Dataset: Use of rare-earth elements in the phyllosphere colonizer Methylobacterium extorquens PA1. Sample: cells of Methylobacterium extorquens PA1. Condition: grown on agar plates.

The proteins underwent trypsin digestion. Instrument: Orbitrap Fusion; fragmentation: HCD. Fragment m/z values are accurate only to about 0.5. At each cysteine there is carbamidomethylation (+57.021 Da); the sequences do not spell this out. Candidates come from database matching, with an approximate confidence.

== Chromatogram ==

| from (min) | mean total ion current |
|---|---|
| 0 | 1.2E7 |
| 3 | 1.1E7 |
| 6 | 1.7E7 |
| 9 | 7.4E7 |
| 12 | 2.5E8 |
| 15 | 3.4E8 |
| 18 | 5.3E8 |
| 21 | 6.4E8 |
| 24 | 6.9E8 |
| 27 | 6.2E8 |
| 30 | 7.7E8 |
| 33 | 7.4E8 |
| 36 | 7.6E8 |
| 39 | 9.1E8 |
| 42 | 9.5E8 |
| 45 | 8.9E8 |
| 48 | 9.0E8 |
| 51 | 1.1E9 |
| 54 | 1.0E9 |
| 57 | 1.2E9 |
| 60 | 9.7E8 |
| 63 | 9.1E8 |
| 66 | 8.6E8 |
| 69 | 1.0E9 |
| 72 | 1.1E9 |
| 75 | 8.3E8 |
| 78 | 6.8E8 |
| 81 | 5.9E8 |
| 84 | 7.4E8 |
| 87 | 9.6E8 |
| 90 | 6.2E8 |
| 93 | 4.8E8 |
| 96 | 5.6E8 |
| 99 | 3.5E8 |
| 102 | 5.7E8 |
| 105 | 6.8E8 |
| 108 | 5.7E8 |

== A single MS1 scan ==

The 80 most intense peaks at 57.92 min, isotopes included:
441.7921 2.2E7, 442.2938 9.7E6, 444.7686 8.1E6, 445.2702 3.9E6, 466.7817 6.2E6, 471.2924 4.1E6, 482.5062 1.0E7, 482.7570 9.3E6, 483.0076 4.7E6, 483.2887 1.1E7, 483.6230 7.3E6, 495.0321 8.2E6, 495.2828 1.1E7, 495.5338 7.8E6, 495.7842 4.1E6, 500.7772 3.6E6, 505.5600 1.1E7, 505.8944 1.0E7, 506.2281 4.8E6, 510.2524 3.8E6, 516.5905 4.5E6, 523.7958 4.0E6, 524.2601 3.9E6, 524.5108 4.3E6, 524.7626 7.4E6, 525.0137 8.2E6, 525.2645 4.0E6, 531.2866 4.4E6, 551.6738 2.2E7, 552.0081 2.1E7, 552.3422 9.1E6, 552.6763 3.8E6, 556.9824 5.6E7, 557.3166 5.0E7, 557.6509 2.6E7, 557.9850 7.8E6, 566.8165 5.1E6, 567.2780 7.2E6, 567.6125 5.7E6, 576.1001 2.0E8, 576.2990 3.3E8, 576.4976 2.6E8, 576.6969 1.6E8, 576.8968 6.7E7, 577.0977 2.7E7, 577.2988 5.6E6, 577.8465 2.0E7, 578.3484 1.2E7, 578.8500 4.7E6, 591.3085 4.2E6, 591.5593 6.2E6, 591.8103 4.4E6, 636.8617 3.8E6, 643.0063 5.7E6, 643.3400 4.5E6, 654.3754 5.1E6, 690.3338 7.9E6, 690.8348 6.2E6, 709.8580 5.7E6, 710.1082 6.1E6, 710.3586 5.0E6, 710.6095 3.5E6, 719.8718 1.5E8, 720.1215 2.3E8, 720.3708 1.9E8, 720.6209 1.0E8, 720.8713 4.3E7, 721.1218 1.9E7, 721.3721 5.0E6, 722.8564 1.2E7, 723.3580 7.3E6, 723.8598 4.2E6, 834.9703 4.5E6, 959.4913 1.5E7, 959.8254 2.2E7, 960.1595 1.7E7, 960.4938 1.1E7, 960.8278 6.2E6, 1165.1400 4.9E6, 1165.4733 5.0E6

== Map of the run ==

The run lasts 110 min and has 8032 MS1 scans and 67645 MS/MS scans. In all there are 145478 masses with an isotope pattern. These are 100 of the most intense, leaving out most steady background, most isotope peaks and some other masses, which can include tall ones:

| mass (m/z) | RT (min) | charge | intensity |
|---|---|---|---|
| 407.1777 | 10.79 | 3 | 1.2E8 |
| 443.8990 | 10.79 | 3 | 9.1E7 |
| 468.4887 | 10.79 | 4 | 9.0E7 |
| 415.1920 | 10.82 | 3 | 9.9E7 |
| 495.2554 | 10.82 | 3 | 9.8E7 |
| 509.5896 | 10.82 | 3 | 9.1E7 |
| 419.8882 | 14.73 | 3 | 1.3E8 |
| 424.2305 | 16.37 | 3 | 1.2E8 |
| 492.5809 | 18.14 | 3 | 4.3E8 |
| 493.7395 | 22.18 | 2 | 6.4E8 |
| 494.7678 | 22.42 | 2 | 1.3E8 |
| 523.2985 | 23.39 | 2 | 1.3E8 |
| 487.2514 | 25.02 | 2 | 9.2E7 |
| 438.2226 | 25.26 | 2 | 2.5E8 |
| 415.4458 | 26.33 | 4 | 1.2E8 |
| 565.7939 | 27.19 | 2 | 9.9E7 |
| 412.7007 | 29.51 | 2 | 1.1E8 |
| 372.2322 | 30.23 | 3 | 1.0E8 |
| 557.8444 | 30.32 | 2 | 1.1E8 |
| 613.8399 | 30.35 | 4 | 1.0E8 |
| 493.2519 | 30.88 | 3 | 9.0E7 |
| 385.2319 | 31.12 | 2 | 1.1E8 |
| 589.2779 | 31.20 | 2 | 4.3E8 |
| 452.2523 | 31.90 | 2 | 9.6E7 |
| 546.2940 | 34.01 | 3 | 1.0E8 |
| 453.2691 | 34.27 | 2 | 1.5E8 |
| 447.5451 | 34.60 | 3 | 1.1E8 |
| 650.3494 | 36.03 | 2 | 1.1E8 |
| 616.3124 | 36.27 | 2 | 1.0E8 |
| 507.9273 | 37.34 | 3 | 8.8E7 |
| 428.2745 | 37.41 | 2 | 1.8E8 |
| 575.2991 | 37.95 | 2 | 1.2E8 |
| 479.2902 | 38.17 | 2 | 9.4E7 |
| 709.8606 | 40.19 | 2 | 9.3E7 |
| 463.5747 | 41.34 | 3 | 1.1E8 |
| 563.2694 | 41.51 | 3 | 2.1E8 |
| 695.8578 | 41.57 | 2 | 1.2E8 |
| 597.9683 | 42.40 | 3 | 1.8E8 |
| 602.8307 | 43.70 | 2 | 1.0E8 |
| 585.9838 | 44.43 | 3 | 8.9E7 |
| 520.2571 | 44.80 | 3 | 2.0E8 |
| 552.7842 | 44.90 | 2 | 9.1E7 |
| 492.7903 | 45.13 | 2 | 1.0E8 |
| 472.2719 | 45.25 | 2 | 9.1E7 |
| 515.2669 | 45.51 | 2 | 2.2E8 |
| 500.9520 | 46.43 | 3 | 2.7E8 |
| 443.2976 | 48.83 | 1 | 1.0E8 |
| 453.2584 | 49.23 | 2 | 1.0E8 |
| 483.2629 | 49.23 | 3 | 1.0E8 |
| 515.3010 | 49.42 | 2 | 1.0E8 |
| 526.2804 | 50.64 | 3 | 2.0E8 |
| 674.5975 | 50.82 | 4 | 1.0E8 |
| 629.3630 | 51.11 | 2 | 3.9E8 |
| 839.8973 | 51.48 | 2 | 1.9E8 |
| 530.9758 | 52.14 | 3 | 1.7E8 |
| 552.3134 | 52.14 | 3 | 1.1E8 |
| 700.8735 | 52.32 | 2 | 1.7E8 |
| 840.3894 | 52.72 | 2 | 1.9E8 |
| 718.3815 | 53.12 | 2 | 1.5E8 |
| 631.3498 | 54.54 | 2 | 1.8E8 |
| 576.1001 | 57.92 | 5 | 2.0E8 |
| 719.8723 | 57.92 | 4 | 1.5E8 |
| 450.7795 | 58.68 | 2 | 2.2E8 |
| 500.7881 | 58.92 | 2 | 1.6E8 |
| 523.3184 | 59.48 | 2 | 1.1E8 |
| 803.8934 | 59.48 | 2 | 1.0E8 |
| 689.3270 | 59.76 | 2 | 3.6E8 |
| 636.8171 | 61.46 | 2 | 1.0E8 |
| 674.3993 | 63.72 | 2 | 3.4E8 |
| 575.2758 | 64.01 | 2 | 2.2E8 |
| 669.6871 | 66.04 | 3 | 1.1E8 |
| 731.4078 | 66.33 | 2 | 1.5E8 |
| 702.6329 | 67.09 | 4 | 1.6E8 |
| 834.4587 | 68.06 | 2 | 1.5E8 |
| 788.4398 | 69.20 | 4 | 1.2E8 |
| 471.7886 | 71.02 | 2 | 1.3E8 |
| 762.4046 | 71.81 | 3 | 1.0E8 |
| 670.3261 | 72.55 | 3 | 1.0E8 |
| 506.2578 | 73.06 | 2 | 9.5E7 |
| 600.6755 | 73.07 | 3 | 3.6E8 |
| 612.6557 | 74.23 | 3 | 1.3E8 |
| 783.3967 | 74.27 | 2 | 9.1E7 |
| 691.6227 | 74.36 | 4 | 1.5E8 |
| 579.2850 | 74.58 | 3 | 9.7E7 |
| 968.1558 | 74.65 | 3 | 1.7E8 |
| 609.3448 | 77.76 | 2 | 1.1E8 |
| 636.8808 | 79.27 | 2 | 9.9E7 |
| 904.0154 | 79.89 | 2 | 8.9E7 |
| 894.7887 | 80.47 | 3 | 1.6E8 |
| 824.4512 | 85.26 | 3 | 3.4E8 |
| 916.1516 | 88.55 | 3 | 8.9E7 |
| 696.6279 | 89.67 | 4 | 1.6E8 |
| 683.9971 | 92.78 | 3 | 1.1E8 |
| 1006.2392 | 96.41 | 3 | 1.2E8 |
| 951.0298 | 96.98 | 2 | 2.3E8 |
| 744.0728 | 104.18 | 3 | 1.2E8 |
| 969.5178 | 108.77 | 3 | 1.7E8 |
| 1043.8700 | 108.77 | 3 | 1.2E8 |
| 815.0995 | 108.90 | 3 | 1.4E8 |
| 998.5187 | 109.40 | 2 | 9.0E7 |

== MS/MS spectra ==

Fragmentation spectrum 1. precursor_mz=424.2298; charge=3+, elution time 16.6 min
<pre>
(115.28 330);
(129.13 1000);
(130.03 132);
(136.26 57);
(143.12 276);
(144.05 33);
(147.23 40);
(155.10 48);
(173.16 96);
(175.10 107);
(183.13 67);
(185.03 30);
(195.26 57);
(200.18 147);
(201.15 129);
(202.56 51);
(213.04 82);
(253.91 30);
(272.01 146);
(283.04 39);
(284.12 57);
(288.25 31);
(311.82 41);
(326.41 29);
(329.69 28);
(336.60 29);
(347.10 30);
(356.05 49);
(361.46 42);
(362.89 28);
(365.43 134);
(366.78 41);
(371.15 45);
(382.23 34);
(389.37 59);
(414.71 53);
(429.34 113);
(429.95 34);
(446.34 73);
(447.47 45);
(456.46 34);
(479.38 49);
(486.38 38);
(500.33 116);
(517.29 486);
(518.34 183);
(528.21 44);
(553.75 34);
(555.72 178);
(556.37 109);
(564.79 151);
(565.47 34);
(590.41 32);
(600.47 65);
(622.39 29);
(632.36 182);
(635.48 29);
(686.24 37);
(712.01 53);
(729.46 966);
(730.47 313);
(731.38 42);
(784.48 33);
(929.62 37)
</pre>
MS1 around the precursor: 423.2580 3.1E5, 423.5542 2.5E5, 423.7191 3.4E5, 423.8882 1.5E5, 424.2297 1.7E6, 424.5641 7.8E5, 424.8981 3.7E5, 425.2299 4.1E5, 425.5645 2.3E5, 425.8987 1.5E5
Marked peaks:
729.46  y7
517.29  y5
115.28  a2
730.47  y7 iso1
143.12  b2
518.34  y5 iso1
632.36  y6
564.79  y11²⁺
272.01  b6²⁺ or b3
365.43  y7²⁺
500.33  y10²⁺ or y5-NH3
429.34  y8²⁺
175.10  y1
446.34  y4
600.47  y12²⁺
389.37  y3
288.25  y2
622.39  b7-NH3
Suggested sequence: AAEAAKPDAGTLR [0.99]

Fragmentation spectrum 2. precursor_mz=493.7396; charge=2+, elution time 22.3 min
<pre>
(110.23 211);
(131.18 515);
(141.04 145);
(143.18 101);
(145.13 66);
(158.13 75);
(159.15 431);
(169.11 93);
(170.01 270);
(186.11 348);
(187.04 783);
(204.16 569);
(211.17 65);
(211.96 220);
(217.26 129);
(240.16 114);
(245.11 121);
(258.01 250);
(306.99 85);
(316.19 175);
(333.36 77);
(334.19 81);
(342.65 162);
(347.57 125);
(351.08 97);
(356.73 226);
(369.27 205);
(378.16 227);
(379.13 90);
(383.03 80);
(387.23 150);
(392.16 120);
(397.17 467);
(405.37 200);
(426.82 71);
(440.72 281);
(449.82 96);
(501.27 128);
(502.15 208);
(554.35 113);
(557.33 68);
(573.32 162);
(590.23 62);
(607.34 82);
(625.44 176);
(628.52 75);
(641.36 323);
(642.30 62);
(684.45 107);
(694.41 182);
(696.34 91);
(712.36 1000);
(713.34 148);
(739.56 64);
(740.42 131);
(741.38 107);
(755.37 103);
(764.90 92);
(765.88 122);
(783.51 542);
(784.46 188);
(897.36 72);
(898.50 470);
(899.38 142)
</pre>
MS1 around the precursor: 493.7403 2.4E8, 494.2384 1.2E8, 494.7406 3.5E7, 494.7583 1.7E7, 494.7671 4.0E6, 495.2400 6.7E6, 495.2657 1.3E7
Marked peaks:
712.36  b7
204.16  y2
783.51  b8
131.18  a2
397.17  b4
159.15  b2
186.11  y2-H2O
641.36  b6
110.23  H immonium
369.27  a4
784.46  b8 iso1
694.41  b7-H2O
573.32  y6-NH3
713.34  b7 iso1
141.04  b2-H2O
897.36  b9
590.23  y6
642.30  b6 iso1
Suggested sequence: SATHPFAANA [0.99]

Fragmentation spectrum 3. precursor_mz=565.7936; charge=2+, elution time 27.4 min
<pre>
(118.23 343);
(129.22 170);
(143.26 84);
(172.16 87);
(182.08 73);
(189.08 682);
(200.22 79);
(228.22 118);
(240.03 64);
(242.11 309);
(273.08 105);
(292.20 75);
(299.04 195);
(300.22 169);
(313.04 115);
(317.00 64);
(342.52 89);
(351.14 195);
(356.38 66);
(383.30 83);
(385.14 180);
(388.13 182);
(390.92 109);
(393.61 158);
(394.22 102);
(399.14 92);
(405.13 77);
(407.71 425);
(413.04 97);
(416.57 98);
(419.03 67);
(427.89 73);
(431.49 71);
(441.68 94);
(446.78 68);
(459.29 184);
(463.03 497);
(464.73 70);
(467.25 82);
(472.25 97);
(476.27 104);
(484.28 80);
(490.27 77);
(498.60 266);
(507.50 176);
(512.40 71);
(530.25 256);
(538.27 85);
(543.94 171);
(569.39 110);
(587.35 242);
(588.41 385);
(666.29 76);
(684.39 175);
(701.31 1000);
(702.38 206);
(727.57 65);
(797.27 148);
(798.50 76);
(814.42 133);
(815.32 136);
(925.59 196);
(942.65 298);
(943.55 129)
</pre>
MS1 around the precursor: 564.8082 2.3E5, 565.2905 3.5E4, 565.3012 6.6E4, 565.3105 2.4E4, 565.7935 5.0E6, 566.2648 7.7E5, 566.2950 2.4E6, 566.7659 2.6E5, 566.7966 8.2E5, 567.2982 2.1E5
Marked peaks:
701.31  b8
189.08  y2
407.71  b9²⁺
118.23  y1
942.65  b10
530.25  b6
587.35  b7
702.38  b8 iso1
459.29  b5
388.13  b4
814.42  b9
943.55  b10 iso1
569.39  b7-H2O
273.08  b3
512.40  b6-H2O
317.00  y3
Suggested sequence: SGKDAAGNLQAV [0.99]

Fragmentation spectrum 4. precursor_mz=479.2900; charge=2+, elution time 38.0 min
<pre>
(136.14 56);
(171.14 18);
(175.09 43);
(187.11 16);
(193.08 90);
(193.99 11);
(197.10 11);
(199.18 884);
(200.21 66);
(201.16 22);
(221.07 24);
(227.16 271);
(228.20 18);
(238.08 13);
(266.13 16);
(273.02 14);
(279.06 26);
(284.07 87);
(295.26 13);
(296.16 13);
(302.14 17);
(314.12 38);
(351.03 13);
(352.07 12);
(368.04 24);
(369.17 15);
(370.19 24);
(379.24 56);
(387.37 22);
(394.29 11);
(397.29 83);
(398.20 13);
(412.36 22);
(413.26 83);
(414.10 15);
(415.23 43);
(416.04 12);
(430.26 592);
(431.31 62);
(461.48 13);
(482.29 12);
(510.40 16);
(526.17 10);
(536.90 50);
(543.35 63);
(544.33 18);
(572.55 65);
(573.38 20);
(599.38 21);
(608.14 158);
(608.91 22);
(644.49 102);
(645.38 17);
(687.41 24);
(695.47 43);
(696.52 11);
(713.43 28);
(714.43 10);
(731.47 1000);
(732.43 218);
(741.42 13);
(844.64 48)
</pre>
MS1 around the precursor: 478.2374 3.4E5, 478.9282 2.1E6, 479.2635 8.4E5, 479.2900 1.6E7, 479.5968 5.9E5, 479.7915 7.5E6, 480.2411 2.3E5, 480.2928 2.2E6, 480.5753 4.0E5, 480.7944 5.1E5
Marked peaks:
731.47  y7
199.18  a2
430.26  y4
227.16  b2
732.43  y7 iso1
644.49  y6
397.29  b4-H2O
413.26  y4-NH3
543.35  y5
431.31  y4 iso1
844.64  y8
175.09  y1
415.23  b4
713.43  y7-H2O
412.36  y4-H2O
387.37  a4
544.33  y5 iso1
645.38  y6 iso1
414.10  y4-NH3 iso1
398.20  b4-H2O iso1
416.04  b4 iso1
Suggested sequence: IISTIPTGR [0.99]

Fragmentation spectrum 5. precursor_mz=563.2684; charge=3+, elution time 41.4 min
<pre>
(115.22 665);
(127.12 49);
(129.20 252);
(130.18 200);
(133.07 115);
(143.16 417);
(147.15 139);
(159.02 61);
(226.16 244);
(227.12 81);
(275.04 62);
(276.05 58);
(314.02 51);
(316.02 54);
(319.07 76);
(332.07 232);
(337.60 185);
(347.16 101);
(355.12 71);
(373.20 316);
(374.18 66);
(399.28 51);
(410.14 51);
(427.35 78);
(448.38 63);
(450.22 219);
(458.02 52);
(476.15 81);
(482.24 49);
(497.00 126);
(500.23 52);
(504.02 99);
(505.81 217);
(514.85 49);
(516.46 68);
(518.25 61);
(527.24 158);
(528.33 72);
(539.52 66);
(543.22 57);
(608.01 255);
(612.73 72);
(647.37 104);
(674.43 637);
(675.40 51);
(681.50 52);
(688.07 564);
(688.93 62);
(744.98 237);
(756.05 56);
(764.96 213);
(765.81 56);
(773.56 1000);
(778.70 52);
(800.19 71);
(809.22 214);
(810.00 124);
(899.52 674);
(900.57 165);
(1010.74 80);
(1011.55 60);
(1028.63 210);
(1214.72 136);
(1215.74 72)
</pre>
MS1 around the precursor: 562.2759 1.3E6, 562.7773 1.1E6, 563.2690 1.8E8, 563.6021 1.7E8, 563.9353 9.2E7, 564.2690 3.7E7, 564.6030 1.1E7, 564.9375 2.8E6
Marked peaks:
773.56  y13²⁺
899.52  y8
115.22  a2
674.43  y6
688.07  y11²⁺
143.16  b2
373.20  y3
608.01  y10²⁺
129.20  y1-H2O
744.98  y12²⁺
450.22  y8²⁺
505.81  y9-H2O²⁺
809.22  y14²⁺
1028.63  y9
900.57  y8 iso1
147.15  y1
1214.72  y10
497.00  y12³⁺
1215.74  y10 iso1
374.18  y3 iso1
159.02  W immonium
675.40  y6 iso1
514.85  y9²⁺
Suggested sequence: AAGNCWEPKPGFPEK [0.99]

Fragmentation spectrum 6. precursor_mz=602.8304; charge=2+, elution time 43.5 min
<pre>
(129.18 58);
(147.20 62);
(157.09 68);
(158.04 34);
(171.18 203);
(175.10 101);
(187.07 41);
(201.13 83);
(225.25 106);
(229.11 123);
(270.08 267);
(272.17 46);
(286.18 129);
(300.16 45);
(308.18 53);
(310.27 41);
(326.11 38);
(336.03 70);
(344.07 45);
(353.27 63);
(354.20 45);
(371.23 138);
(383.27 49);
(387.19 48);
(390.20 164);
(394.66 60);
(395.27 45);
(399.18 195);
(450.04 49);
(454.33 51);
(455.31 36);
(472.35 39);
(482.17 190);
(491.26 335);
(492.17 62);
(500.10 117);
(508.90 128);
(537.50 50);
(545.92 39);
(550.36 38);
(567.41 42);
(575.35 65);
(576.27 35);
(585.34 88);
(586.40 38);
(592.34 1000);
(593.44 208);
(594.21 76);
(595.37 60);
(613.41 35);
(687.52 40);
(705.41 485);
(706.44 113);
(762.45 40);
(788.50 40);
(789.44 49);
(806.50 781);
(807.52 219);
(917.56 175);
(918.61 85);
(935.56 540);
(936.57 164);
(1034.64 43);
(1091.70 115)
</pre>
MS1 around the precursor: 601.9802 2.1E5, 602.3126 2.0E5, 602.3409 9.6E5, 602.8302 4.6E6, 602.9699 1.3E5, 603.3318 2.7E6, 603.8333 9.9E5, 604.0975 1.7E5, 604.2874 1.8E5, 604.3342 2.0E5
Marked peaks:
592.34  y5
806.50  y7
935.56  y8
705.41  y6
491.26  y4
270.08  b3
807.52  y7 iso1
593.44  y5 iso1
171.18  b2
399.18  b4
482.17  b5-H2O
917.56  y8-H2O
936.57  y8 iso1
390.20  y3
371.23  a4
508.90  y9-H2O²⁺
1091.70  y10
706.44  y6 iso1
175.10  y1
585.34  a6
918.61  y8-H2O iso1
157.09  y1-H2O
575.35  y5-NH3
353.27  y6²⁺
492.17  y4 iso1
789.44  y7-NH3
272.17  y2-NH3
1034.64  y9
788.50  y7-H2O
472.35  a5
613.41  b6
Suggested sequence: LGVETLTTTNR [0.99]

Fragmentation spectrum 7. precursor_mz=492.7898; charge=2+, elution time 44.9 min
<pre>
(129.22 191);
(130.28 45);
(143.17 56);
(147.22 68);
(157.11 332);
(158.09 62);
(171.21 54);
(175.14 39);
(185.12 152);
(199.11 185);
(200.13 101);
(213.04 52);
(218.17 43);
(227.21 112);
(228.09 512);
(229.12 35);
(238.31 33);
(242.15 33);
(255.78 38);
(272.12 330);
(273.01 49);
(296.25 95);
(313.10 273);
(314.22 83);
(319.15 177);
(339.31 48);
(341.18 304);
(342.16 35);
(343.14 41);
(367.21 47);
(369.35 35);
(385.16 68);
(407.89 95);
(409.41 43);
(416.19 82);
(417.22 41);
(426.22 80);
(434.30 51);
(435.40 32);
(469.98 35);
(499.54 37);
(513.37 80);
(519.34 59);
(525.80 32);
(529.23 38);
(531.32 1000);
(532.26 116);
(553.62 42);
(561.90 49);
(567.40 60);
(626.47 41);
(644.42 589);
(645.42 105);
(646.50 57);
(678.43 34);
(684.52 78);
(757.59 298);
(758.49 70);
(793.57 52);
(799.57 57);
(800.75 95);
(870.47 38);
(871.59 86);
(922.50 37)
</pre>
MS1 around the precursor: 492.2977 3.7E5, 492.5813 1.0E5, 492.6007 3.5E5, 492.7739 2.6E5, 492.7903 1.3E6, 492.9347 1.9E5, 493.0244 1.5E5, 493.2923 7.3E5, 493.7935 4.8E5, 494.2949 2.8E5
Marked peaks:
531.32  y5
644.42  y6
228.09  b3
341.18  b4
757.59  y7
319.15  y3
532.26  y5 iso1
645.42  y6 iso1
416.19  y4-H2O
513.37  y5-H2O
758.49  y7 iso1
147.22  y1
434.30  y4
218.17  y2
870.47  y8
Suggested sequence: GGIIIPDTAK [0.99]

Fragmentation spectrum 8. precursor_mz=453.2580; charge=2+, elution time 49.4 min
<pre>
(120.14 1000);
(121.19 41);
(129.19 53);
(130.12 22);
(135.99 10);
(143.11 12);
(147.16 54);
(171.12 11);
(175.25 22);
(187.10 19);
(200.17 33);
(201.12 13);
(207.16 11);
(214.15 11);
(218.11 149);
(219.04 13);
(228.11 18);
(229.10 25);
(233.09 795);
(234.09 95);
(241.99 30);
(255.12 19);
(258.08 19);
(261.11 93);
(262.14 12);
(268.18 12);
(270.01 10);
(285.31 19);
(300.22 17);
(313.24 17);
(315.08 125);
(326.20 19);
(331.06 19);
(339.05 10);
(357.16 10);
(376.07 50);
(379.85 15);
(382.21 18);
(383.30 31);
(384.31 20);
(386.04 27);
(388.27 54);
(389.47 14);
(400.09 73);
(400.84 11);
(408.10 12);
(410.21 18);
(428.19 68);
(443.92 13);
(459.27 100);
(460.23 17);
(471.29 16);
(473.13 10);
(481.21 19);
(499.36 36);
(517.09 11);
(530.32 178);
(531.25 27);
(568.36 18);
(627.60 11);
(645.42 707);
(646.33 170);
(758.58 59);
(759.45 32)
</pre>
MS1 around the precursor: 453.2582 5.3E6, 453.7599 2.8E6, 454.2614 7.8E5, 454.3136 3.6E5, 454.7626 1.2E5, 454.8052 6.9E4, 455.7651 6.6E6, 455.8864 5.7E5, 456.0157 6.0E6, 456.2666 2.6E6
Marked peaks:
233.09  a2
645.42  y7
530.32  y6
646.33  y7 iso1
218.11  y2
459.27  y5
261.11  b2
758.58  y8
147.16  y1
388.27  y4
129.19  y1-H2O
376.07  b3
200.17  y2-H2O
759.45  b8
531.25  y6 iso1
460.23  y5 iso1
389.47  y4 iso1
Suggested sequence: FLDAAGLAK [0.99]

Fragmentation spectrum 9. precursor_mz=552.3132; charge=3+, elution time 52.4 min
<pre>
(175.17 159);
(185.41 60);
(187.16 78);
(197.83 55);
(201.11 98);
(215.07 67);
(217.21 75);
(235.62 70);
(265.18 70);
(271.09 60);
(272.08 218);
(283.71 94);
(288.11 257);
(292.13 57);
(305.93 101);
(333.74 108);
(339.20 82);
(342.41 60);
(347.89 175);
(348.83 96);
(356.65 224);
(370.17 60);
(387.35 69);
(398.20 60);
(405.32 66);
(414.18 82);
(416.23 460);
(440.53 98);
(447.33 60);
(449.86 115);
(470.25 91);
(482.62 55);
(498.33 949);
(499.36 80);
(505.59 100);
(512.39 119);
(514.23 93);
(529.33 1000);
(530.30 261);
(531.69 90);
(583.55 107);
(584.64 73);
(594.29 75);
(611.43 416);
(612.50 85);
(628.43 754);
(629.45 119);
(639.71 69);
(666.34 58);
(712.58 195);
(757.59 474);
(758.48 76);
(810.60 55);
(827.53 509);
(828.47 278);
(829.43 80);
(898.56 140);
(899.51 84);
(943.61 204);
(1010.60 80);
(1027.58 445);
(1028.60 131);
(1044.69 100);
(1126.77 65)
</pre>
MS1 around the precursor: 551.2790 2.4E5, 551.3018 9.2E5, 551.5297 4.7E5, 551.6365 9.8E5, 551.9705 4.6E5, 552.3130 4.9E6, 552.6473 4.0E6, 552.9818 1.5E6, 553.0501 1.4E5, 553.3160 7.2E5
Marked peaks:
529.33  y4
498.33  b4
628.43  y5
827.53  b7
757.59  y6
416.23  y3
1027.58  b9
611.43  b5
530.30  y4 iso1
288.11  y2
943.61  y8
712.58  b6
175.17  y1
898.56  b8
1028.60  b9 iso1
629.45  y5 iso1
512.39  y4-NH3
449.86  b8²⁺
1044.69  y9
612.50  b5 iso1
899.51  b8 iso1
414.18  b7²⁺
1010.60  b9-NH3
499.36  b4 iso1
758.48  y6 iso1
265.18  y4²⁺
405.32  b7-H2O²⁺
1126.77  b10
342.41  a3
370.17  b3
Suggested sequence: RVNQLTDAEVLQIR [0.99]

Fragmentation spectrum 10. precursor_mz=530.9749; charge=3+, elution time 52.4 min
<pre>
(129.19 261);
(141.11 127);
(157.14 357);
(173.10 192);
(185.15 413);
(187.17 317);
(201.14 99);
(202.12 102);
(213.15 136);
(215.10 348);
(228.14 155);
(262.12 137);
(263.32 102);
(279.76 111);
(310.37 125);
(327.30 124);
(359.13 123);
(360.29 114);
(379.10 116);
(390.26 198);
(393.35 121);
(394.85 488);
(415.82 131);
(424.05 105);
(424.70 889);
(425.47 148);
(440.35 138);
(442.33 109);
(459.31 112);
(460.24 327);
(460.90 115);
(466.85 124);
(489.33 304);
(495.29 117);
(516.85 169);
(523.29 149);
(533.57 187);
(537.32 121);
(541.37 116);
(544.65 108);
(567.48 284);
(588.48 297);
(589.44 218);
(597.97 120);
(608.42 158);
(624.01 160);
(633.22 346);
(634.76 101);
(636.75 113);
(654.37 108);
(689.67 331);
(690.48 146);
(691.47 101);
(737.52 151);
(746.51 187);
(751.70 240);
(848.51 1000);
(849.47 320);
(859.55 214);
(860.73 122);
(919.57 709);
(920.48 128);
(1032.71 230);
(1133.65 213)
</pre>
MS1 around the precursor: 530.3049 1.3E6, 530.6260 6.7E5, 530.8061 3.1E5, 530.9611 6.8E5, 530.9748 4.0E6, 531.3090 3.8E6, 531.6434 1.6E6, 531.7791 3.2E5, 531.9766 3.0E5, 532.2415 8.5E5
Marked peaks:
848.51  y7
424.70  y7²⁺
919.57  y8
157.14  b2
460.24  y8²⁺
849.47  y7 iso1
489.33  y4
588.48  y5
567.48  y10²⁺
129.19  a2 or y1-H2O
1032.71  y9
1133.65  y10
390.26  y3
746.51  y14²⁺
516.85  y9²⁺
624.01  y11²⁺
440.35  b5-H2O
262.12  y2
920.48  y8 iso1
541.37  b6-H2O
Suggested sequence: VGSTLTIAPYVVKDK [0.99]

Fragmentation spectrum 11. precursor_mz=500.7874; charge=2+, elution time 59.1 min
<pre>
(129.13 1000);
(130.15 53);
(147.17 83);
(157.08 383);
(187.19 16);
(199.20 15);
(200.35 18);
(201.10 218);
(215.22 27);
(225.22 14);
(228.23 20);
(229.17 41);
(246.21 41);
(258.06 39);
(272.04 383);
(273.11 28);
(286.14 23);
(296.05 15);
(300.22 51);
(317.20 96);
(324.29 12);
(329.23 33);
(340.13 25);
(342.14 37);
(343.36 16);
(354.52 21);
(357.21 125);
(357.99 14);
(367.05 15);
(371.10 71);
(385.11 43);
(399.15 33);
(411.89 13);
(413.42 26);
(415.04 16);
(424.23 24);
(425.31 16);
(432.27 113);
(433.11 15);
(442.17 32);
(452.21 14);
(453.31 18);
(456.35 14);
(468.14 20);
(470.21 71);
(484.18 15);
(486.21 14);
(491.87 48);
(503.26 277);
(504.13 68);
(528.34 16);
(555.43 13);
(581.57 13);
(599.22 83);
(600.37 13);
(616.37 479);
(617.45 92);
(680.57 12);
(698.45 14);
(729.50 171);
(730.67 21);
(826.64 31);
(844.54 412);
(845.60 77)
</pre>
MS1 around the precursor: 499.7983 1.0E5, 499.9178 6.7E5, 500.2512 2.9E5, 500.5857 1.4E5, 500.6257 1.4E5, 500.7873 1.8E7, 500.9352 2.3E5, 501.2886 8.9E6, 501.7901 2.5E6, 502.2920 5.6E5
Marked peaks:
129.13  a2
616.37  y6
844.54  y8
157.08  b2
272.04  b3
503.26  y5
729.50  y7
357.21  a4
432.27  y4
317.20  y3
617.45  y6 iso1
147.17  y1
845.60  y8 iso1
504.13  y5 iso1
300.22  y3-NH3
491.87  p-H2O²⁺
385.11  b4
246.21  y2
229.17  y2-NH3
730.67  y7 iso1
433.11  y4 iso1
Suggested sequence: GVDILADAVK [0.99]

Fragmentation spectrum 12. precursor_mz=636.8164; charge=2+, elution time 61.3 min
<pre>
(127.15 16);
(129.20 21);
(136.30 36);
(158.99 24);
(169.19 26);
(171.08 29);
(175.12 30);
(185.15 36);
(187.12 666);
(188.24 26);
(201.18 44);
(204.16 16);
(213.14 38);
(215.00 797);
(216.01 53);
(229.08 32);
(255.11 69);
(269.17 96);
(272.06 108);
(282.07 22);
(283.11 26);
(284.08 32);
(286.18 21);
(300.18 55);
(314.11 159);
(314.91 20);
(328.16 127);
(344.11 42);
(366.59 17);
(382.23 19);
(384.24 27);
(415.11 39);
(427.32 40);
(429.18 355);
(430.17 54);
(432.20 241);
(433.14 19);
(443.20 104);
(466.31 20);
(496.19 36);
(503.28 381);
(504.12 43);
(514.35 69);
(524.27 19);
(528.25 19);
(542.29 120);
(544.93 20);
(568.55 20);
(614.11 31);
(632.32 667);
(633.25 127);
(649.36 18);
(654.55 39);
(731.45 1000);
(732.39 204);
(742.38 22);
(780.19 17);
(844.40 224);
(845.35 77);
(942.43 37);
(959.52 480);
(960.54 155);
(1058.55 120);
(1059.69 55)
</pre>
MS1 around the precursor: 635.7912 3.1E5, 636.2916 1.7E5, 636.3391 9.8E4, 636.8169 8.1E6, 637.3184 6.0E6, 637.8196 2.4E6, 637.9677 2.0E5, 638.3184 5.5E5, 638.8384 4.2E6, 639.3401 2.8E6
Marked peaks:
731.45  y6
215.00  b2
632.32  y5
187.12  a2
959.52  y8
503.28  y4
429.18  b4
432.20  y3
844.40  y7
732.39  y6 iso1
314.11  b3
960.54  y8 iso1
633.25  y5 iso1
1058.55  y9
542.29  b5
272.06  y2
845.35  y7 iso1
255.11  y2-NH3
514.35  a5
1059.69  y9 iso1
430.17  b4 iso1
504.12  y4 iso1
415.11  y3-NH3
942.43  y8-NH3
175.12  y1
742.38  a7
286.18  a3
433.14  y3 iso1
524.27  b5-H2O
Suggested sequence: DVVDIVEACPR [0.99]

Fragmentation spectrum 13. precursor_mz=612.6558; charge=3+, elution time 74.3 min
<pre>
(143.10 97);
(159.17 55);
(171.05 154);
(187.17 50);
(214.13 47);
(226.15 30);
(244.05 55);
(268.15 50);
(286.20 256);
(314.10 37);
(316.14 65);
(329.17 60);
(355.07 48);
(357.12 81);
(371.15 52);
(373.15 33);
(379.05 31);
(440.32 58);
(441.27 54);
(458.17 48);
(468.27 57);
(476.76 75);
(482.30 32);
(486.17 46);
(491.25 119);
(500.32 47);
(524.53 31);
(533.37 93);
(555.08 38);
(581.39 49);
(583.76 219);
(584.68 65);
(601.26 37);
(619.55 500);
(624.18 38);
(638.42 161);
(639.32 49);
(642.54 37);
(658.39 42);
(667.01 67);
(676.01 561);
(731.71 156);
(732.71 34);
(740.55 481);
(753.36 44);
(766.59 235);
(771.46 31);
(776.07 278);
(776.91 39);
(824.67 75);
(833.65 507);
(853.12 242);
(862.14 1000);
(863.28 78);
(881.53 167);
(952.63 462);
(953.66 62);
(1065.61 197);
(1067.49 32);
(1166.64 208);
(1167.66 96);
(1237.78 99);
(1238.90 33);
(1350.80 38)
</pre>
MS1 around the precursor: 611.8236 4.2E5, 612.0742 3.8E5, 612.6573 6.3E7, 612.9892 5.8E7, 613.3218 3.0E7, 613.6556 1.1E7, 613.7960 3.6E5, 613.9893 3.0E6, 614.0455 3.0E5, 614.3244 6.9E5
Marked peaks:
862.14  y16²⁺
676.01  y12²⁺
833.65  y15²⁺
619.55  y11²⁺
740.55  y13²⁺
952.63  y8
776.07  y14²⁺
286.20  b3
853.12  y16-H2O²⁺
766.59  y6
583.76  y10²⁺
1166.64  y10
1065.61  y9
881.53  y7
638.42  y5
731.71  y13-H2O²⁺
171.05  b2
491.25  y4
1237.78  y11
143.10  a2
1167.66  y10 iso1
533.37  y9²⁺
357.12  b4
476.76  y8²⁺
953.66  y8 iso1
268.15  b3-H2O
639.32  y5 iso1
581.39  b6-H2O
486.17  b5
1350.80  y12
1238.90  y11 iso1
373.15  y3-NH3
771.46  b8
Suggested sequence: LGDAELATLADKFTQSR [0.99]

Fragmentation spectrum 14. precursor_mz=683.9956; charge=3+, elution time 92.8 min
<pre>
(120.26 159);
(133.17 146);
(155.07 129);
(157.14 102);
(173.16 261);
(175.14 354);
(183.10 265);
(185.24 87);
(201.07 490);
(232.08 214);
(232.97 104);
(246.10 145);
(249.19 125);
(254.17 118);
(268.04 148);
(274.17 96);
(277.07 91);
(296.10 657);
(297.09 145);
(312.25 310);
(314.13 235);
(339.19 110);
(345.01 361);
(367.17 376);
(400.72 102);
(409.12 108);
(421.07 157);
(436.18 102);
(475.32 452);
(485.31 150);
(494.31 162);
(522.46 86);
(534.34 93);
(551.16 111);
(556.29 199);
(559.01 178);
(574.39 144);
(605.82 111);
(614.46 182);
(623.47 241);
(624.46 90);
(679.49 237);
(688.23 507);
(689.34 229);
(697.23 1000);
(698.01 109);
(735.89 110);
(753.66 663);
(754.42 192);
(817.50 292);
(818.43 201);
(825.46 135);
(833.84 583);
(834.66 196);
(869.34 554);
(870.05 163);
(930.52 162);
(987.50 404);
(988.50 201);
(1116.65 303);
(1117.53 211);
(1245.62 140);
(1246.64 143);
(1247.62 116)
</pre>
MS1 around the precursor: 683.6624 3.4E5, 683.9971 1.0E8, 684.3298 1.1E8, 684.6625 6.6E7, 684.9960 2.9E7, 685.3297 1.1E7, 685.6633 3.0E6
Marked peaks:
697.23  y11²⁺
753.66  y12²⁺
296.10  b3-H2O
833.84  y13²⁺
869.34  y14²⁺
688.23  y5
201.07  b2
475.32  y3
987.50  y8
367.17  b4-H2O or y9-H2O³⁺
345.01  y5²⁺
175.14  y1
312.25  y2
1116.65  y9
817.50  y6
183.10  b2-H2O
173.16  a2
623.47  y10²⁺
314.13  b3
689.34  y5 iso1
1117.53  y9 iso1
988.50  y8 iso1
556.29  y4-H2O or y13³⁺
614.46  y10-H2O²⁺
559.01  y9²⁺
870.05  b15²⁺
930.52  y7
494.31  y8²⁺
120.26  F immonium
574.39  y4
1245.62  y10
Suggested sequence: EALACLFEEGLENVYHR [0.99]

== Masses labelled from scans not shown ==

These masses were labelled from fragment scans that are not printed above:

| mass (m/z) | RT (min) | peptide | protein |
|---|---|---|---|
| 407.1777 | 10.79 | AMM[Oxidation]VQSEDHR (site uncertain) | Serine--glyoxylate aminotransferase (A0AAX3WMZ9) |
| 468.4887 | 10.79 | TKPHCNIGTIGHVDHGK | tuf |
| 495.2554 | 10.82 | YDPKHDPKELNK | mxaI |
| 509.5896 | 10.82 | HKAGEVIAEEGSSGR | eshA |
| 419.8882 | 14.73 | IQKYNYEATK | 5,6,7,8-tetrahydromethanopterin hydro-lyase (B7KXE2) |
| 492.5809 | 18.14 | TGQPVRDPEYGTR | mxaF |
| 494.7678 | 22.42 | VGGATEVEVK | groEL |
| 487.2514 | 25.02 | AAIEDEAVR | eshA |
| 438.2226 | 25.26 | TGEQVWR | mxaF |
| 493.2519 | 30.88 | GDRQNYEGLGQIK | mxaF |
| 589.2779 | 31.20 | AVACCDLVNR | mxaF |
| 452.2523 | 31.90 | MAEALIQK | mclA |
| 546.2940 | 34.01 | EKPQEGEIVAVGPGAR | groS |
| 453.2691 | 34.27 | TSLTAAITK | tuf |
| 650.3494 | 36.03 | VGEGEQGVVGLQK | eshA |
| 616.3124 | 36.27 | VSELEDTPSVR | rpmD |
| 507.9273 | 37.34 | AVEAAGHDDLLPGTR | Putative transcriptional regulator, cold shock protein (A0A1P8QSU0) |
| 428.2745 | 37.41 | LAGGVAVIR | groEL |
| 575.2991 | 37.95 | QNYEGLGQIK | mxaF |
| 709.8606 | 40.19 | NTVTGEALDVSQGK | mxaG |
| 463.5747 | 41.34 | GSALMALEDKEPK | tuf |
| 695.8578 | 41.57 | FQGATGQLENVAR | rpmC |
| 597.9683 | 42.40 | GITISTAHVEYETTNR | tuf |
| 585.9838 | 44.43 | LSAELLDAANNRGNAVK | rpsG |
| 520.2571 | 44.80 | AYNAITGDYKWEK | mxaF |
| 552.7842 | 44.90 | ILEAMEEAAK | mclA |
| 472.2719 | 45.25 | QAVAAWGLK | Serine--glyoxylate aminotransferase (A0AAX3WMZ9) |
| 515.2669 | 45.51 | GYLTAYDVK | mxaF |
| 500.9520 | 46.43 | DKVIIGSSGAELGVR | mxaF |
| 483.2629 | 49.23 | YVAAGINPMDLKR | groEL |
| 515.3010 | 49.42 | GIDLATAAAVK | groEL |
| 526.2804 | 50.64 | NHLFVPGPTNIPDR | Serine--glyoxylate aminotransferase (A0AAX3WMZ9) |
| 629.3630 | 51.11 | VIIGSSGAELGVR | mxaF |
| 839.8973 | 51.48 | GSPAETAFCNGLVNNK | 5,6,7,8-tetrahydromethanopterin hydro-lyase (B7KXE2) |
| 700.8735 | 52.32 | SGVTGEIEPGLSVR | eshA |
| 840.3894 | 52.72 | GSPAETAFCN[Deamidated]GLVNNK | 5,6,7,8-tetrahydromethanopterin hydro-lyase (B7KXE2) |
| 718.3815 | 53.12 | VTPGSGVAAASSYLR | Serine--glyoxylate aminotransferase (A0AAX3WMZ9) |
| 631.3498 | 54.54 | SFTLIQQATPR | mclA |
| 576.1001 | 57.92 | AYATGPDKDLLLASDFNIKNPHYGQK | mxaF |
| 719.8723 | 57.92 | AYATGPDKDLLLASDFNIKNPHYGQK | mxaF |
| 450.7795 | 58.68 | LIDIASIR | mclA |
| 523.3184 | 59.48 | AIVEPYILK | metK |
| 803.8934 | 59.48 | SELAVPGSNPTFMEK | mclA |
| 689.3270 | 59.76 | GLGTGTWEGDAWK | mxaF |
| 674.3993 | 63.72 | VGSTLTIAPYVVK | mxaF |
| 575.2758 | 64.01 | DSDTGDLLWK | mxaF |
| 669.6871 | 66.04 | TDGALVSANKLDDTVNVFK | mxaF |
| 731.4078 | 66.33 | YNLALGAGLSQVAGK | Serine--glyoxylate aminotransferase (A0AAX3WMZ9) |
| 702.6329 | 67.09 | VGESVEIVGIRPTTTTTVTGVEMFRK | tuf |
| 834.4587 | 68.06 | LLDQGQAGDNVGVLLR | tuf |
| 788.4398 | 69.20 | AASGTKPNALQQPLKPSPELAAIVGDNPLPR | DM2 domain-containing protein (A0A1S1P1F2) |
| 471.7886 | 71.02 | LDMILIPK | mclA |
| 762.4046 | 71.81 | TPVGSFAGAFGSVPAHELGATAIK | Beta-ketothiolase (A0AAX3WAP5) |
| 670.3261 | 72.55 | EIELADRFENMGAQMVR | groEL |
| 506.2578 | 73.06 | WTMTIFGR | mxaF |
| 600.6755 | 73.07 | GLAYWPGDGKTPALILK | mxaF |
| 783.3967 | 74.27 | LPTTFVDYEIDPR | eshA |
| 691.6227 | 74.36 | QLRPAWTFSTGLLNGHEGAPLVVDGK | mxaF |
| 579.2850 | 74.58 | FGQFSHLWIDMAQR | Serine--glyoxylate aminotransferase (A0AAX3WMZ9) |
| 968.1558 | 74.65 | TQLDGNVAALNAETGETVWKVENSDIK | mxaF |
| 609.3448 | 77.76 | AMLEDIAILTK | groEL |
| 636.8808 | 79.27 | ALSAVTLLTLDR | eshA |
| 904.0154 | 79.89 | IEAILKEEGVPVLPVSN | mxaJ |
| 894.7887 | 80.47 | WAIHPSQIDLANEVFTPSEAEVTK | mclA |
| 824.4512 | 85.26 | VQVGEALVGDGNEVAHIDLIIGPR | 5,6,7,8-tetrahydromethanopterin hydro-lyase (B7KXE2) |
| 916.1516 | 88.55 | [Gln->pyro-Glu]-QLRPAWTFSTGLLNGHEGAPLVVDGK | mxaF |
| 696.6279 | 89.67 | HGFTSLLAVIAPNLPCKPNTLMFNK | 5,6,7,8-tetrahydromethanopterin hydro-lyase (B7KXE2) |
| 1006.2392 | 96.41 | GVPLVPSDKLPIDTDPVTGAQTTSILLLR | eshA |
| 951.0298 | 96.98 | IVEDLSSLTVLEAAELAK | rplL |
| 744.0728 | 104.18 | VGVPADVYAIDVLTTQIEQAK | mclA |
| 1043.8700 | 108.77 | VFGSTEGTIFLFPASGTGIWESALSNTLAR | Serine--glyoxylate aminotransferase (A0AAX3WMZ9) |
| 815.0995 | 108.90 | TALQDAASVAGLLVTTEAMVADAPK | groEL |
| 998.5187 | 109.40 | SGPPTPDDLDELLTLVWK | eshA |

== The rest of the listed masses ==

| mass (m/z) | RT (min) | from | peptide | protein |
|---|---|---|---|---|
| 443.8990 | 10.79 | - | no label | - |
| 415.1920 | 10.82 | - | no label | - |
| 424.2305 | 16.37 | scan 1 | AAEAAKPDAGTLR | mxaJ |
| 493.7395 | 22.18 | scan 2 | SATHPFAANA | 5,6,7,8-tetrahydromethanopterin hydro-lyase (B7KXE2) |
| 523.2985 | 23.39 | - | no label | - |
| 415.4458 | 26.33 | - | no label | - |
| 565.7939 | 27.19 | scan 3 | SGKDAAGNLQAV | cspA |
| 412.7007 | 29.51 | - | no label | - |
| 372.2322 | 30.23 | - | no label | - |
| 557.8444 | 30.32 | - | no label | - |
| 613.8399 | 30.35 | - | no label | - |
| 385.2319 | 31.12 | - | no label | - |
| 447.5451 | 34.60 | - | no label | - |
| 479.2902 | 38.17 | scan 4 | IISTIPTGR | phbB |
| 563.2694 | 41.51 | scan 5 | AAGNCWEPKPGFPEK | mxaI |
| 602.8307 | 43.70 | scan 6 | LGVETLTTTNR | metK |
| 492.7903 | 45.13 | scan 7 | GGIIIPDTAK | groS |
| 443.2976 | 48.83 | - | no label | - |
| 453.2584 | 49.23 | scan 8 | FLDAAGLAK | rpsP |
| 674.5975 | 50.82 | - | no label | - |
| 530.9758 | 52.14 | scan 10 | VGSTLTIAPYVVKDK | mxaF |
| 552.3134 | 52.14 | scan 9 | RVNQLTDAEVLQIR | rpsM |
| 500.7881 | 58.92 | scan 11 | GVDILADAVK | groEL |
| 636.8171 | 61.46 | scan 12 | DVVDIVEACPR | mclA |
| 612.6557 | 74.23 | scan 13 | LGDAELATLADKFTQSR | eshA |
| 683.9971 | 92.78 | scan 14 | EALACLFEEGLENVYHR | Serine--glyoxylate aminotransferase (A0AAX3WMZ9) |
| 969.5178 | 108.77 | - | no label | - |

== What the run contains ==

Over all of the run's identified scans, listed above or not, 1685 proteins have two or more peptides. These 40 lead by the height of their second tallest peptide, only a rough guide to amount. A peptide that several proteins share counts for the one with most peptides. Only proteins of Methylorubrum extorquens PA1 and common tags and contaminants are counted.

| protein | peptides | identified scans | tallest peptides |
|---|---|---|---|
| Methanol dehydrogenase, alpha subunit (mxaF, A0A1P8QPB7, Methylorubrum extorquens) | 75 | 458 | 4.3E8 4.3E8 3.9E8 |
| 5,6,7,8-tetrahydromethanopterin hydro-lyase (Mchl_2169, B7KXE2, Methylorubrum extorquens) | 15 | 186 | 6.4E8 3.4E8 1.9E8 |
| CoA ester lyase (mclA, P71503, Methylorubrum extorquens) | 37 | 169 | 2.2E8 1.8E8 1.6E8 |
| Chaperonin GroEL (groEL, A0A1S1NYT7, Methylorubrum extorquens) | 66 | 277 | 1.8E8 1.6E8 1.5E8 |
| Elongation factor Tu (tuf, A0AAX3WDS1, Methylorubrum extorquens) | 31 | 145 | 1.8E8 1.6E8 1.5E8 |
| Serine--glyoxylate aminotransferase (KEC54_10185, A0AAX3WMZ9, Methylorubrum extorquens) | 37 | 207 | 2.0E8 1.5E8 1.5E8 |
| Methanol dehydrogenase [cytochrome c] subunit 2 (mxaI, A0A2N9AL61, Methylorubrum extorquens) | 12 | 60 | 2.1E8 1.5E8 9.8E7 |
| Cyclic nucleotide-binding domain-containing protein (eshA, A0A1P8QJB3, Methylorubrum extorquens) | 51 | 192 | 1.7E8 1.3E8 1.2E8 |
| S-adenosylmethionine synthase (metK, A9W731, Methylorubrum extorquens) | 34 | 95 | 1.1E8 1.0E8 7.2E7 |
| Co-chaperonin GroES (groS, A0A2N9AI53, Methylorubrum extorquens) | 14 | 37 | 1.0E8 1.0E8 6.2E7 |
| Methanol oxidation protein MxaJ (mxaJ, A0A2N9AKP6, Methylorubrum extorquens) | 30 | 141 | 1.2E8 8.9E7 8.0E7 |
| Small ribosomal subunit protein uS7 (rpsG, A9W4P7, Methylorubrum extorquens) | 13 | 28 | 1.4E8 8.9E7 5.4E7 |
| Large ribosomal subunit protein uL29 (rpmC, A0A1S1P9L8, Methylorubrum extorquens) | 6 | 13 | 1.2E8 8.6E7 1.3E7 |
| Cold-shock protein (cspA, A0A1S1P6F4, Methylorubrum extorquens) | 9 | 27 | 9.9E7 8.2E7 5.3E7 |
| Acetoacetyl-CoA reductase (phbB, A0A1S1P0X8, Methylorubrum extorquens) | 21 | 49 | 9.4E7 8.0E7 5.3E7 |
| Small ribosomal subunit protein uS9 (rpsI, A9W606, Methylorubrum extorquens) | 9 | 26 | 8.4E7 7.8E7 6.4E7 |
| Beta-ketothiolase (KEC54_19050, A0AAX3WAP5, Methylorubrum extorquens) | 27 | 94 | 1.0E8 7.6E7 6.4E7 |
| Large ribosomal subunit protein uL10 (rplJ, A9W8N6, Methylorubrum extorquens) | 16 | 38 | 8.8E7 7.6E7 5.4E7 |
| Methylenetetrahydrofolate dehydrogenase (mtdA, A0A1P8QVR4, Methylorubrum extorquens) | 19 | 97 | 8.8E7 7.2E7 4.2E7 |
| ATP synthase subunit alpha (atpA, A9W2R3, Methylorubrum extorquens) | 42 | 149 | 7.3E7 7.1E7 6.8E7 |
| Large ribosomal subunit protein uL6 (rplF, A9W4S5, Methylorubrum extorquens) | 19 | 53 | 7.3E7 6.7E7 2.8E7 |
| Small ribosomal subunit protein uS13 (rpsM, A9W4R8, Methylorubrum extorquens) | 16 | 40 | 1.1E8 6.7E7 3.9E7 |
| Putative transcriptional regulator, cold shock protein (TK0001_2794, A0A1P8QSU0, Methylorubrum extorquens) | 30 | 126 | 8.8E7 6.6E7 6.3E7 |
| Large ribosomal subunit protein bL12 (rplL, A9W8N7, Methylorubrum extorquens) | 9 | 45 | 2.3E8 6.6E7 4.0E7 |
| Putative aliphatic sulfonates-binding protein (KEC54_01430, A0AAX3WFX3, Methylorubrum extorquens) | 32 | 79 | 8.1E7 6.4E7 6.0E7 |
| ATP synthase subunit beta (atpD, A0A1S1P256, Methylorubrum extorquens) | 36 | 148 | 8.9E7 6.3E7 6.1E7 |
| Small ribosomal subunit protein uS5 (rpsE, A9W4S3, Methylorubrum extorquens) | 15 | 44 | 7.5E7 6.3E7 5.7E7 |
| Large ribosomal subunit protein bL9 (rplI, A9W8G1, Methylorubrum extorquens) | 16 | 50 | 1.1E8 6.2E7 5.5E7 |
| Small ribosomal subunit protein uS17 (rpsQ, A9W4R0, Methylorubrum extorquens) | 9 | 20 | 6.0E7 6.0E7 5.0E7 |
| Large ribosomal subunit protein uL30 (rpmD, A9W4S2, Methylorubrum extorquens) | 6 | 11 | 1.0E8 5.9E7 4.0E7 |
| Serine hydroxymethyltransferase (glyA, A9VYW6, Methylorubrum extorquens) | 36 | 121 | 7.2E7 5.8E7 5.2E7 |
| 30S ribosomal protein S1 (rpsA, A0A1S1P200, Methylorubrum extorquens) | 52 | 146 | 6.1E7 5.3E7 5.2E7 |
| Trigger factor (tig, A9W5F4, Methylorubrum extorquens) | 49 | 120 | 6.3E7 5.3E7 2.8E7 |
| DM2 domain-containing protein (BK022_22630, A0A1S1P1F2, Methylorubrum extorquens) | 6 | 32 | 1.2E8 5.3E7 6.7E6 |
| Large ribosomal subunit protein uL23 (rplW, A9W4Q3, Methylorubrum extorquens) | 4 | 10 | 7.8E7 5.3E7 2.8E7 |
| Small ribosomal subunit protein uS8 (rpsH, A0A1S1PAI5, Methylorubrum extorquens) | 21 | 46 | 6.8E7 5.2E7 4.8E7 |
| Large ribosomal subunit protein uL2 (rplB, A9W4Q4, Methylorubrum extorquens) | 23 | 78 | 7.4E7 5.1E7 4.9E7 |
| Glycerate dehydrogenase (hprA, A0A1S1P8W2, Methylorubrum extorquens) | 22 | 43 | 5.8E7 5.1E7 4.0E7 |
| Large ribosomal subunit protein bL25 (rplY, A9W5L4, Methylorubrum extorquens) | 13 | 39 | 5.6E7 5.1E7 4.0E7 |
| Small ribosomal subunit protein uS10 (rpsJ, A9W4Q0, Methylorubrum extorquens) | 9 | 29 | 5.1E7 4.9E7 1.5E7 |